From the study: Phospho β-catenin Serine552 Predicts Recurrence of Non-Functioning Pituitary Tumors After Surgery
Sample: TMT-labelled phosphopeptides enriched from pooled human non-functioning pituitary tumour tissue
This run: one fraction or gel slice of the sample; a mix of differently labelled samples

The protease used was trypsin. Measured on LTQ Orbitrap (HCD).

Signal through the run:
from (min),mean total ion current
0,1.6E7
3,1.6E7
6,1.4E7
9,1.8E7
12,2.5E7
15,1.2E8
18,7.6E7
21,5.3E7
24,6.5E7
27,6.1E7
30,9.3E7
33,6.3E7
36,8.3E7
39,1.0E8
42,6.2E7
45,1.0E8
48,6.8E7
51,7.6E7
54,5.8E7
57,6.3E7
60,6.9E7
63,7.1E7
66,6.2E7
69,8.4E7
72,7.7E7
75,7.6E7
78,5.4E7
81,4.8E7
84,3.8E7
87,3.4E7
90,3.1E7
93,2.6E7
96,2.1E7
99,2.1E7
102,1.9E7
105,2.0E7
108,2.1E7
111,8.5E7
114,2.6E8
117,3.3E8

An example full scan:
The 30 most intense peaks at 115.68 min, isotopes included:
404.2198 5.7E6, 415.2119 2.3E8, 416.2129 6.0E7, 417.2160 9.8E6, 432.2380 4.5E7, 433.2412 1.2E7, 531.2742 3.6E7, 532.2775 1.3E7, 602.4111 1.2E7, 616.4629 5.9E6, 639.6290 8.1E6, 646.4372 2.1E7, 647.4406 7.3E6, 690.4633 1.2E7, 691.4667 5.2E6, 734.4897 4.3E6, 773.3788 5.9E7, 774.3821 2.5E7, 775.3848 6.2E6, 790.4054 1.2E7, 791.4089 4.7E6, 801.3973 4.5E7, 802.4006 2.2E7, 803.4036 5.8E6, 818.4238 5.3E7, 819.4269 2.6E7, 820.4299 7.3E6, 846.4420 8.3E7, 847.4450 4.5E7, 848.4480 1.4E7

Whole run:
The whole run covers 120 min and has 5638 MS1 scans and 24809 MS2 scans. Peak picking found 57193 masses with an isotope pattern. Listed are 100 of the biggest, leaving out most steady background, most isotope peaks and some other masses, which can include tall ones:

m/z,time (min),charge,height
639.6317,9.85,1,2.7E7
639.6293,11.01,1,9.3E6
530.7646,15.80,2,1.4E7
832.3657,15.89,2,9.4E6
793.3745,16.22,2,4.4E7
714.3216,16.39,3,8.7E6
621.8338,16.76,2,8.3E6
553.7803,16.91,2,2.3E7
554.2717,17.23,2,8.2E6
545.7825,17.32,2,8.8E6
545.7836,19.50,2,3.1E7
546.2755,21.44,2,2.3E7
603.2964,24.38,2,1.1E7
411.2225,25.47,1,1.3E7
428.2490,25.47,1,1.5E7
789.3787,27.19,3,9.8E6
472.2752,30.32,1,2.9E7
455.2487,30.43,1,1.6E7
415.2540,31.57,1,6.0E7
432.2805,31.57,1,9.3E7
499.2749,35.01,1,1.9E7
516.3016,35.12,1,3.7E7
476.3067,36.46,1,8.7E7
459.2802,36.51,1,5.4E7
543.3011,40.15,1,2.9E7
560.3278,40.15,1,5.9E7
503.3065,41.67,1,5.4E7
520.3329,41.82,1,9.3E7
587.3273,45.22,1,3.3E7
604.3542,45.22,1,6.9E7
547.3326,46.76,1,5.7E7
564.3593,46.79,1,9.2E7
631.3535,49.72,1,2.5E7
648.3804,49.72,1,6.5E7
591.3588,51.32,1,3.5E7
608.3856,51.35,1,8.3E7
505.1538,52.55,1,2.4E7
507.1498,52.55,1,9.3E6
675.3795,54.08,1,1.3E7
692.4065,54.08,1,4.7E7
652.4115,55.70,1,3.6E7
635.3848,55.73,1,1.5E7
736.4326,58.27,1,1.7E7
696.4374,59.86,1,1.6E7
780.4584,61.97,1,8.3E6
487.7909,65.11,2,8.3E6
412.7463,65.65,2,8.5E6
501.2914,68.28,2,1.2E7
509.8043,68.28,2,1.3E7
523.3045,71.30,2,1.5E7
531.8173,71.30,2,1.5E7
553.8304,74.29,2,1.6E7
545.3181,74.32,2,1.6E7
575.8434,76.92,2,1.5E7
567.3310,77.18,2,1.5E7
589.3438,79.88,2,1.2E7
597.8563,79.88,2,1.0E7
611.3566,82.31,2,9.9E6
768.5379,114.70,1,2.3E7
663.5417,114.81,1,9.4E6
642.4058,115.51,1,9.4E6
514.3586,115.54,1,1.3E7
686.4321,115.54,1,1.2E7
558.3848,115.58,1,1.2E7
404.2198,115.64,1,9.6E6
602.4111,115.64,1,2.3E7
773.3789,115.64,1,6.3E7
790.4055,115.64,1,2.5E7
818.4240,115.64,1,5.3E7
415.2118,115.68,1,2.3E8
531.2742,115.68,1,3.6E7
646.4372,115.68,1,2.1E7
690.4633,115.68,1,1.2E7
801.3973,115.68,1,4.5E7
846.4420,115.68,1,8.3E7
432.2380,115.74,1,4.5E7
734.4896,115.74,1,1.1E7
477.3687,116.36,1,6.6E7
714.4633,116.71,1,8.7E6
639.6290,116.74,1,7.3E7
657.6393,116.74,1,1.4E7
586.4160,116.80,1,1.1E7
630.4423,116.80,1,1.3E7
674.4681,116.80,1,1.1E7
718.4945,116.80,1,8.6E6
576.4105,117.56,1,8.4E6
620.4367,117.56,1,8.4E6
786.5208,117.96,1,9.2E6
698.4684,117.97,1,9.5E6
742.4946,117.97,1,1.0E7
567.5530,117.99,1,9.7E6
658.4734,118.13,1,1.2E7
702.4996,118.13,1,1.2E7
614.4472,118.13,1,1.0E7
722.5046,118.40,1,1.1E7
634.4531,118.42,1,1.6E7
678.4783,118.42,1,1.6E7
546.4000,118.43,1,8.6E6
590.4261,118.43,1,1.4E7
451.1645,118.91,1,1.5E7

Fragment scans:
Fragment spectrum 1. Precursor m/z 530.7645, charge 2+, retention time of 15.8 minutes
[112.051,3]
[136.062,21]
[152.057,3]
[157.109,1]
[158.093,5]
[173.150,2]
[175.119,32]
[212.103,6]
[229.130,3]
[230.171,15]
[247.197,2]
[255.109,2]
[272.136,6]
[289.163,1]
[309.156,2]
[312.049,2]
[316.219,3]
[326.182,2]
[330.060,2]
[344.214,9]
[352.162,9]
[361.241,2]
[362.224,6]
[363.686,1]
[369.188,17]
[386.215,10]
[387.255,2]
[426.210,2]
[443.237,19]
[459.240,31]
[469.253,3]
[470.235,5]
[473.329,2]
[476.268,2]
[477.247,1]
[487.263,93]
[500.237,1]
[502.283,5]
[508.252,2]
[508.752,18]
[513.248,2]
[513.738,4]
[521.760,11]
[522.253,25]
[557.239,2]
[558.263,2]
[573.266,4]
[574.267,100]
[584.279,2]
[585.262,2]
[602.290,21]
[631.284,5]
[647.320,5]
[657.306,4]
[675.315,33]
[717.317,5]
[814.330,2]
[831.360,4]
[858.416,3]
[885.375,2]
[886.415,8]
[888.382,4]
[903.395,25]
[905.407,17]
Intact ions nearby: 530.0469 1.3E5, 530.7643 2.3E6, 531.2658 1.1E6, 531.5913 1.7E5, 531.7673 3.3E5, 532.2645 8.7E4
Peak labels: 175.119 = y(1), 289.163 = y(2), 386.215 = y(3), 487.263 = y(4), 602.290 = y(5), 717.317 = y(6), 344.214 = b(1), 459.240 = b(2), 574.267 = b(3), 675.315 = b(4), 886.415 = b(6), 157.109 = y(1)-H2O, 158.093 = y(1)-NH3, 272.136 = y(2)-NH3, 369.188 = y(3)-NH3, 469.253 = y(4)-H2O, 470.235 = y(4)-NH3, 584.279 = y(5)-H2O, 585.262 = y(5)-NH3, 557.239 = b(3)-NH3, 657.306 = b(4)-H2O, 316.219 = a(1), 647.320 = a(4), 858.416 = a(6), 521.760 = precursor-H2O++, 522.253 = precursor-NH3++, 212.103 = int(PN), 230.171 = cleaved tag
Putative IDs:
- [+229.1629]-NDDTPNR (very strong, 99%)
From: Secretogranin-2 (SCG2, P13521)

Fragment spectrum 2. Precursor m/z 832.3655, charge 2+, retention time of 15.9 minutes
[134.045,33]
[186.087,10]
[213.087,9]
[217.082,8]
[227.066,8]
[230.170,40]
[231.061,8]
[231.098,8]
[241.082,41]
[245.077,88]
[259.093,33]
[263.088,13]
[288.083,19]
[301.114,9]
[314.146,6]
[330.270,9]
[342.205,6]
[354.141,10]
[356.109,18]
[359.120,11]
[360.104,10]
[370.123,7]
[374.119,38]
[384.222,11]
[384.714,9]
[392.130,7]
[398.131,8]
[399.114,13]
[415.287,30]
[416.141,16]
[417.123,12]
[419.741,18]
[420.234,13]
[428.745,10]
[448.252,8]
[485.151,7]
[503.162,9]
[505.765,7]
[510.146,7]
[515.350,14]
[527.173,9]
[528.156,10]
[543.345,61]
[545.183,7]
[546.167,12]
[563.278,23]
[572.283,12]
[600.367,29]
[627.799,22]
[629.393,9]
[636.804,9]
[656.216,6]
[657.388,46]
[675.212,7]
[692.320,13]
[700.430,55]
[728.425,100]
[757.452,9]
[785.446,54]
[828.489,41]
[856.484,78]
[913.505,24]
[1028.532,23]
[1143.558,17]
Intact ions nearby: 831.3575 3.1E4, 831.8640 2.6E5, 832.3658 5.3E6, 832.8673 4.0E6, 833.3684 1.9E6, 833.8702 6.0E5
Peak labels: 134.045 = y(1), 263.088 = y(2), 392.130 = y(3), 415.287 = b(2), 543.345 = b(3), 600.367 = b(4), 657.388 = b(5), 728.425 = b(6), 785.446 = b(7), 856.484 = b(8), 428.745 = b(8)++, 913.505 = b(9), 1028.532 = b(10), 1143.558 = b(11), 572.283 = b(11)++, 636.804 = b(12)++, 245.077 = y(2)-H2O, 374.119 = y(3)-H2O, 503.162 = y(4)-H2O, 384.222 = b(7)-H2O++, 384.714 = b(7)-NH3++, 419.741 = b(8)-H2O++, 420.234 = b(8)-NH3++, 448.252 = b(9)-H2O++, 505.765 = b(10)-H2O++, 563.278 = b(11)-H2O++, 627.799 = b(12)-H2O++, 692.320 = b(13)-H2O++, 330.270 = a(1), 515.350 = a(3), 629.393 = a(5), 700.430 = a(6), 757.452 = a(7), 828.489 = a(8), 186.087 = int(GQ), 231.061 = int(DD), 231.098 = int(EE-CO), 241.082 = int(EE-H2O), 259.093 = int(EE), 288.083 = int(GDD), 301.114 = int(GAGD), 314.146 = int(QGGA), 359.120 = int(AGDD), 360.104 = int(DDE), 417.123 = int(GDDE), 230.170 = cleaved tag
Putative IDs:
- K[+229.1629]GQGGAGAGDDEEED (very strong, 99%)
From: Small ribosomal subunit protein uS4 (RPS9, P46781)

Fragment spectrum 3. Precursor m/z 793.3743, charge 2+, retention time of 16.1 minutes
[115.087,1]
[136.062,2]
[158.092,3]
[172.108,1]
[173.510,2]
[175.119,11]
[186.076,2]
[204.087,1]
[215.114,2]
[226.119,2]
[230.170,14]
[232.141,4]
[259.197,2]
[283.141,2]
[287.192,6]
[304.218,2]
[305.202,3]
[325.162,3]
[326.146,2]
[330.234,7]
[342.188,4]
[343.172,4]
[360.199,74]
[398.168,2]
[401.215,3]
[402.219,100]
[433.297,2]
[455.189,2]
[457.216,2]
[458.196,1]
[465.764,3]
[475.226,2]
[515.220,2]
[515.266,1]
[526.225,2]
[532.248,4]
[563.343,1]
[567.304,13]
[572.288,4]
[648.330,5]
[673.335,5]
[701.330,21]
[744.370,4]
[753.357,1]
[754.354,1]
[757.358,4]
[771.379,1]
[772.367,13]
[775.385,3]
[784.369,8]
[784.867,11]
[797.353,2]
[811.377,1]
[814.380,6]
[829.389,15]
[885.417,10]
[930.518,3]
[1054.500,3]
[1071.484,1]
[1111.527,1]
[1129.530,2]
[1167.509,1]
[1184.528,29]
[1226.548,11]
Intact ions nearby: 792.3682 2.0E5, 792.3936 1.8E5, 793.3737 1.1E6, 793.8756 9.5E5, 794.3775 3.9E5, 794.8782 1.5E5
Peak labels: 175.119 = y(1), 232.141 = y(2), 360.199 = y(3), 475.226 = y(4), 532.248 = y(5), 757.358 = y(7), 814.380 = y(8), 885.417 = y(9), 1071.484 = y(11), 1184.528 = y(12), 287.192 = b(1), 402.219 = b(2), 515.266 = b(3), 572.288 = b(4), 701.330 = b(5), 772.367 = b(6), 829.389 = b(7), 1054.500 = b(9), 1111.527 = b(10), 1226.548 = b(11), 158.092 = y(1)-NH3, 215.114 = y(2)-NH3, 342.188 = y(3)-H2O, 343.172 = y(3)-NH3, 457.216 = y(4)-H2O, 458.196 = y(4)-NH3, 515.220 = y(5)-NH3, 797.353 = y(8)-NH3, 1167.509 = y(12)-NH3, 754.354 = b(6)-H2O, 811.377 = b(7)-H2O, 259.197 = a(1), 673.335 = a(5), 744.370 = a(6), 784.369 = precursor-H2O++, 784.867 = precursor-NH3++, 226.119 = int(PQ), 283.141 = int(GPQ), 398.168 = int(PQGD), 526.225 = int(PQGDQ), 230.170 = cleaved tag
Putative IDs:
- [+229.1629]-GDP[+15.9949]GEAGPQGDQGR (strong, 90%)
From: Collagen alpha-1(VI) chain (COL6A1, P12109)

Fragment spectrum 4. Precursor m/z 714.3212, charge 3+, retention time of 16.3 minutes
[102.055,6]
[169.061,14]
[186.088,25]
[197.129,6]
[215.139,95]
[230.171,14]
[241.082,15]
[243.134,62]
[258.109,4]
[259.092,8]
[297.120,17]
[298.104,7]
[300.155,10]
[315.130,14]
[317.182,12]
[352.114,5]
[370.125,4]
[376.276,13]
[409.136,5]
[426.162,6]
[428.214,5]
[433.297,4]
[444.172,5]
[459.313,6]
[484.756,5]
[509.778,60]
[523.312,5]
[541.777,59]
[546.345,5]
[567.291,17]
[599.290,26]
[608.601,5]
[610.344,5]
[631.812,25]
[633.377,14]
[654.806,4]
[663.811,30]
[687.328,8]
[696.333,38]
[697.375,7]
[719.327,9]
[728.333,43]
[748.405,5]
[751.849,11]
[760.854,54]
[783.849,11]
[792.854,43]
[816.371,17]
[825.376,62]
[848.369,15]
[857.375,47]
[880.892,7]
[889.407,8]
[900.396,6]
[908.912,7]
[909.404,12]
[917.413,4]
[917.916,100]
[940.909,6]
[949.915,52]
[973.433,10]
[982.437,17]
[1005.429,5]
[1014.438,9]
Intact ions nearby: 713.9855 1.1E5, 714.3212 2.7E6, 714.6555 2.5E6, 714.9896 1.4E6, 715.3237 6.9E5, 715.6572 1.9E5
Peak labels: 376.276 = y(1), 523.312 = y(2), 610.344 = y(3), 697.375 = y(4), 484.756 = y(6)++, 541.777 = y(7)++, 599.290 = y(8)++, 663.811 = y(9)++, 728.333 = y(10)++, 792.854 = y(11)++, 857.375 = y(12)++, 949.915 = y(14)++, 1014.438 = y(15)++, 243.134 = b(2), 300.155 = b(3), 428.214 = b(4), 459.313 = y(2)-CH4SO, 546.345 = y(3)-CH4SO, 633.377 = y(4)-CH4SO, 748.405 = y(5)-CH4SO, 509.778 = y(7)-CH4SO++, 567.291 = y(8)-CH4SO++, 631.812 = y(9)-CH4SO++, 654.806 = y(9)-H2O++, 696.333 = y(10)-CH4SO++, 719.327 = y(10)-H2O++, 760.854 = y(11)-CH4SO++, 783.849 = y(11)-H2O++, 825.376 = y(12)-CH4SO++, 848.369 = y(12)-H2O++, 917.916 = y(14)-CH4SO++, 940.909 = y(14)-H2O++, 982.437 = y(15)-CH4SO++, 1005.429 = y(15)-H2O++, 215.139 = a(2), 186.088 = int(GQ), 241.082 = int(EE-H2O), 258.109 = int(QE), 259.092 = int(EE), 297.120 = int(EGQ-H2O), 315.130 = int(EGQ), 444.172 = int(EGQE), 102.055 = imm E, 230.171 = cleaved tag
Putative IDs:
- LEGQEEEEDNRDSSM[+15.9949]K[+229.1629] (very strong, 99%)
From: Chromogranin-A (CHGA, P10645)

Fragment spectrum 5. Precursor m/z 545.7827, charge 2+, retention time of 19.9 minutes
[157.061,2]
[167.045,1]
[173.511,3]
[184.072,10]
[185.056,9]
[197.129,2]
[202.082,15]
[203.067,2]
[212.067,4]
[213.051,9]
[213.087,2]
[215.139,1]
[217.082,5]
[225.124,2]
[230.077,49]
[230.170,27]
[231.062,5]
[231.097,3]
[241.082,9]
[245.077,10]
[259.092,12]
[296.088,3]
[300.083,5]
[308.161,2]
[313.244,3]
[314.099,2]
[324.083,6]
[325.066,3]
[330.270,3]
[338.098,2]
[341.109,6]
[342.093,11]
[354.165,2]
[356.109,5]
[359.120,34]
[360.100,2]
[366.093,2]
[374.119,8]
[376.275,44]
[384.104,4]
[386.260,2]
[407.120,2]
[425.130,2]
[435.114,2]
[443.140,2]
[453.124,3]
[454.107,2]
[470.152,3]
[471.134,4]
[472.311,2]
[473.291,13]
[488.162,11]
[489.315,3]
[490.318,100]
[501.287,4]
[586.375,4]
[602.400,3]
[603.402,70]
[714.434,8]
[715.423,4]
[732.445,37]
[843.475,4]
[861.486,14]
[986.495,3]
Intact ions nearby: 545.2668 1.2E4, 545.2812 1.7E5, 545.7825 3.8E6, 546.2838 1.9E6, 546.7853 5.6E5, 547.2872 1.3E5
Peak labels: 376.275 = y(1), 490.318 = y(2), 603.402 = y(3), 732.445 = y(4), 861.486 = y(5), 230.077 = b(2), 359.120 = b(3), 488.162 = b(4), 472.311 = y(2)-H2O, 473.291 = y(2)-NH3, 586.375 = y(3)-NH3, 714.434 = y(4)-H2O, 715.423 = y(4)-NH3, 843.475 = y(5)-H2O, 212.067 = b(2)-H2O, 213.051 = b(2)-NH3, 341.109 = b(3)-H2O, 342.093 = b(3)-NH3, 470.152 = b(4)-H2O, 471.134 = b(4)-NH3, 202.082 = a(2), 217.082 = int(DE-CO), 231.097 = int(EE-CO), 241.082 = int(EE-H2O), 245.077 = int(DE), 259.092 = int(EE), 356.109 = int(DEE-H2O), 374.119 = int(DEE), 230.170 = cleaved tag
Putative IDs:
- NDEELNK[+229.1629] (very strong, 99%)
From: Histone H2A type 1-A (H2AC1, Q96QV6) (or a close relative)

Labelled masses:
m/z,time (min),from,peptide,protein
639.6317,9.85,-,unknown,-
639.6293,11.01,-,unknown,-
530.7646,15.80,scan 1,[+229.1629]-NDDTPNR,SCG2
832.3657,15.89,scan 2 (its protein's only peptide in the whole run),K[+229.1629]GQGGAGAGDDEEED,RPS9 (rests on one peptide)
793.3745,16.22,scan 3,[+229.1629]-GDP[+15.9949]GEAGPQGDQGR,COL6A1
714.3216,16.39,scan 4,LEGQEEEEDNRDSSM[+15.9949]K[+229.1629],CHGA
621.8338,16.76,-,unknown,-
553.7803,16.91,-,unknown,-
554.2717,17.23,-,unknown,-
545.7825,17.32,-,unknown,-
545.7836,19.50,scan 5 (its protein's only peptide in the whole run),NDEELNK[+229.1629],H2AC1 (or a close relative) (rests on one peptide)
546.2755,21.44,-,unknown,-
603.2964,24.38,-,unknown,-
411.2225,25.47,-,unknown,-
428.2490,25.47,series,"likely an ethoxylated polymer, one of a series with steps of C2H4O",-
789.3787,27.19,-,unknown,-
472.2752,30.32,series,"likely an ethoxylated polymer, one of a series with steps of C2H4O",-
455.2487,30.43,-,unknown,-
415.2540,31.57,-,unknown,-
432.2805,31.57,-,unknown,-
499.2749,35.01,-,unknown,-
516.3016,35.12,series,"likely an ethoxylated polymer, one of a series with steps of C2H4O",-
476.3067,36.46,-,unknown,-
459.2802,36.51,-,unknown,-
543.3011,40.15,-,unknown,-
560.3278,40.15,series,"likely an ethoxylated polymer, one of a series with steps of C2H4O",-
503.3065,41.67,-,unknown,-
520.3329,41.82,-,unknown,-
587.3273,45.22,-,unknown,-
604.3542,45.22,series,"likely an ethoxylated polymer, one of a series with steps of C2H4O",-
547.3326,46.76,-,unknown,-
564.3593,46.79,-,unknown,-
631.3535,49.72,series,"likely an ethoxylated polymer, one of a series with steps of C2H4O",-
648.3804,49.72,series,"likely an ethoxylated polymer, one of a series with steps of C2H4O",-
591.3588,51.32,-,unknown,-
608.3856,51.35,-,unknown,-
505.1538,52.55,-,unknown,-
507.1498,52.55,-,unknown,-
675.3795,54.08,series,"likely an ethoxylated polymer, one of a series with steps of C2H4O",-
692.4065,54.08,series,"likely an ethoxylated polymer, one of a series with steps of C2H4O",-
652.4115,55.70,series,"likely an ethoxylated polymer, one of a series with steps of C2H4O",-
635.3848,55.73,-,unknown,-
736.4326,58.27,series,"likely an ethoxylated polymer, one of a series with steps of C2H4O",-
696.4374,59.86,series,"likely an ethoxylated polymer, one of a series with steps of C2H4O",-
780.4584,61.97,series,"likely an ethoxylated polymer, one of a series with steps of C2H4O",-
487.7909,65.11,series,"likely an ethoxylated polymer, one of a series with steps of C2H4O",-
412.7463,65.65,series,"likely an ethoxylated polymer, one of a series with steps of C2H4O",-
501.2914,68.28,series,"likely an ethoxylated polymer, one of a series with steps of C2H4O",-
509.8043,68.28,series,"likely an ethoxylated polymer, one of a series with steps of C2H4O",-
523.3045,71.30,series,"likely an ethoxylated polymer, one of a series with steps of C2H4O",-
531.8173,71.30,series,"likely an ethoxylated polymer, one of a series with steps of C2H4O",-
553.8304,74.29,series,"likely an ethoxylated polymer, one of a series with steps of C2H4O",-
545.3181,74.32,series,"likely an ethoxylated polymer, one of a series with steps of C2H4O",-
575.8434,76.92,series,"likely an ethoxylated polymer, one of a series with steps of C2H4O",-
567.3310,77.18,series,"likely an ethoxylated polymer, one of a series with steps of C2H4O",-
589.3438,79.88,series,"likely an ethoxylated polymer, one of a series with steps of C2H4O",-
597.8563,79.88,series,"likely an ethoxylated polymer, one of a series with steps of C2H4O",-
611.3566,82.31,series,"likely an ethoxylated polymer, one of a series with steps of C2H4O",-
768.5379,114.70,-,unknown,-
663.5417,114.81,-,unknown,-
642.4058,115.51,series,"likely an ethoxylated polymer, one of a series with steps of C2H4O",-
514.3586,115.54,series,"likely an ethoxylated polymer, one of a series with steps of C2H4O",-
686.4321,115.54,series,"likely an ethoxylated polymer, one of a series with steps of C2H4O",-
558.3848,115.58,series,"likely an ethoxylated polymer, one of a series with steps of C2H4O",-
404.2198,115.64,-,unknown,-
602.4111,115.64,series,"likely an ethoxylated polymer, one of a series with steps of C2H4O",-
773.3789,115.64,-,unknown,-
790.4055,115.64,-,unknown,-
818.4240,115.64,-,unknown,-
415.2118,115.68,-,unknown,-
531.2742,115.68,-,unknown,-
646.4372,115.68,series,"likely an ethoxylated polymer, one of a series with steps of C2H4O",-
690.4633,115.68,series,"likely an ethoxylated polymer, one of a series with steps of C2H4O",-
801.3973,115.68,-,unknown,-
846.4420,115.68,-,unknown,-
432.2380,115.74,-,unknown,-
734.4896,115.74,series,"likely an ethoxylated polymer, one of a series with steps of C2H4O",-
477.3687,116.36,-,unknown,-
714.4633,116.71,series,"likely an ethoxylated polymer, one of a series with steps of C2H4O",-
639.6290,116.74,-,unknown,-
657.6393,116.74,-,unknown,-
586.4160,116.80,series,"likely an ethoxylated polymer, one of a series with steps of C2H4O",-
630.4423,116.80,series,"likely an ethoxylated polymer, one of a series with steps of C2H4O",-
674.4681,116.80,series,"likely an ethoxylated polymer, one of a series with steps of C2H4O",-
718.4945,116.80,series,"likely an ethoxylated polymer, one of a series with steps of C2H4O",-
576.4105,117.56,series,"likely an ethoxylated polymer, one of a series with steps of C2H4O",-
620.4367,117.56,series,"likely an ethoxylated polymer, one of a series with steps of C2H4O",-
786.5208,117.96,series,"likely an ethoxylated polymer, one of a series with steps of C2H4O",-
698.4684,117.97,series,"likely an ethoxylated polymer, one of a series with steps of C2H4O",-
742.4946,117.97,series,"likely an ethoxylated polymer, one of a series with steps of C2H4O",-
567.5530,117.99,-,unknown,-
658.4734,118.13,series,"likely an ethoxylated polymer, one of a series with steps of C2H4O",-
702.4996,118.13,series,"likely an ethoxylated polymer, one of a series with steps of C2H4O",-
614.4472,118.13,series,"likely an ethoxylated polymer, one of a series with steps of C2H4O",-
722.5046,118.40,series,"likely an ethoxylated polymer, one of a series with steps of C2H4O",-
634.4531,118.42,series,"likely an ethoxylated polymer, one of a series with steps of C2H4O",-
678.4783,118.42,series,"likely an ethoxylated polymer, one of a series with steps of C2H4O",-
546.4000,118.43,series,"likely an ethoxylated polymer, one of a series with steps of C2H4O",-
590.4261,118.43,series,"likely an ethoxylated polymer, one of a series with steps of C2H4O",-
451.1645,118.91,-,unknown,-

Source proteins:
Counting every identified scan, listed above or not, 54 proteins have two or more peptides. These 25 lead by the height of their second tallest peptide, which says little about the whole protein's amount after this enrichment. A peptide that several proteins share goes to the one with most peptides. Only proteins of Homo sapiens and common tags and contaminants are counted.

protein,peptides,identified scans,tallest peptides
"Secretogranin-1 (CHGB, P05060)",16,30,5.6E6 2.8E6 2.0E6
"Chromogranin-A (CHGA, P10645)",8,11,8.7E6 1.3E6 3.4E5
"Serine/arginine-rich splicing factor 7 (SRSF7, Q16629)",2,2,7.3E6 1.2E6
"Heat shock protein HSP 90-alpha (HSP90AA1, P07900)",9,28,1.3E6 1.1E6 1.0E6
"Heat shock protein HSP 90-beta (HSP90AB1, P08238)",2,4,1.5E6 1.1E6
"Cytoplasmic dynein 1 heavy chain 1 (DYNC1H1, Q14204)",2,9,2.3E6 1.0E6
"Secretogranin-2 (SCG2, P13521)",6,7,1.4E7 6.5E5 2.0E5
"Keratin, type I cytoskeletal 18 (KRT18, P05783)",5,6,2.0E6 6.5E5 5.4E5
"Histone H1.4 (H1-4, P10412) (or a close relative)",3,8,1.2E6 5.7E5 3.2E4
"Nuclear ubiquitous casein and cyclin-dependent kinase substrate 1 (NUCKS1, Q9H1E3)",4,15,3.3E6 4.1E5 3.1E5
"Calnexin (CANX, P27824)",2,8,1.4E6 2.9E5
"Serine/arginine repetitive matrix protein 1 (SRRM1, Q8IYB3)",8,14,8.3E5 2.8E5 1.4E5
"Transcription factor BTF3 homolog 4 (BTF3L4, Q96K17)",2,3,4.6E5 2.8E5
"Immunoglobulin kappa constant (IGKC, P01834) (or a close relative)",3,7,3.9E5 2.7E5 1.9E5
"Serine/arginine repetitive matrix protein 2 (SRRM2, Q9UQ35)",4,6,3.5E5 2.7E5 0
"Fibrinogen alpha chain (FGA, P02671)",3,5,2.8E6 2.5E5 8.6E4
"Transformer-2 protein homolog alpha (TRA2A, Q13595)",3,5,5.6E5 1.8E5 9.3E4
"Serine protease 1 (PRSS1, P00760, Bos taurus), a common contaminant",5,11,1.5E6 1.7E5 1.0E5
"Heterogeneous nuclear ribonucleoprotein K (HNRNPK, P61978)",2,2,2.1E5 1.6E5
"Bcl-2-associated transcription factor 1 (BCLAF1, Q9NYF8)",2,3,3.8E5 1.5E5
"Collagen alpha-1(VI) chain (COL6A1, P12109)",3,4,4.4E7 1.4E5 0
"Hemoglobin subunit beta (HBB, P68871)",2,8,2.1E5 1.2E5
"Protein kinase C alpha type (PRKCA, P17252)",2,3,1.6E5 1.0E5
"RNA-binding protein 10 (RBM10, P98175)",2,7,6.4E5 8.3E4
"Fibrinogen beta chain (FGB, P02675)",4,7,1.1E6 7.1E4 6.9E4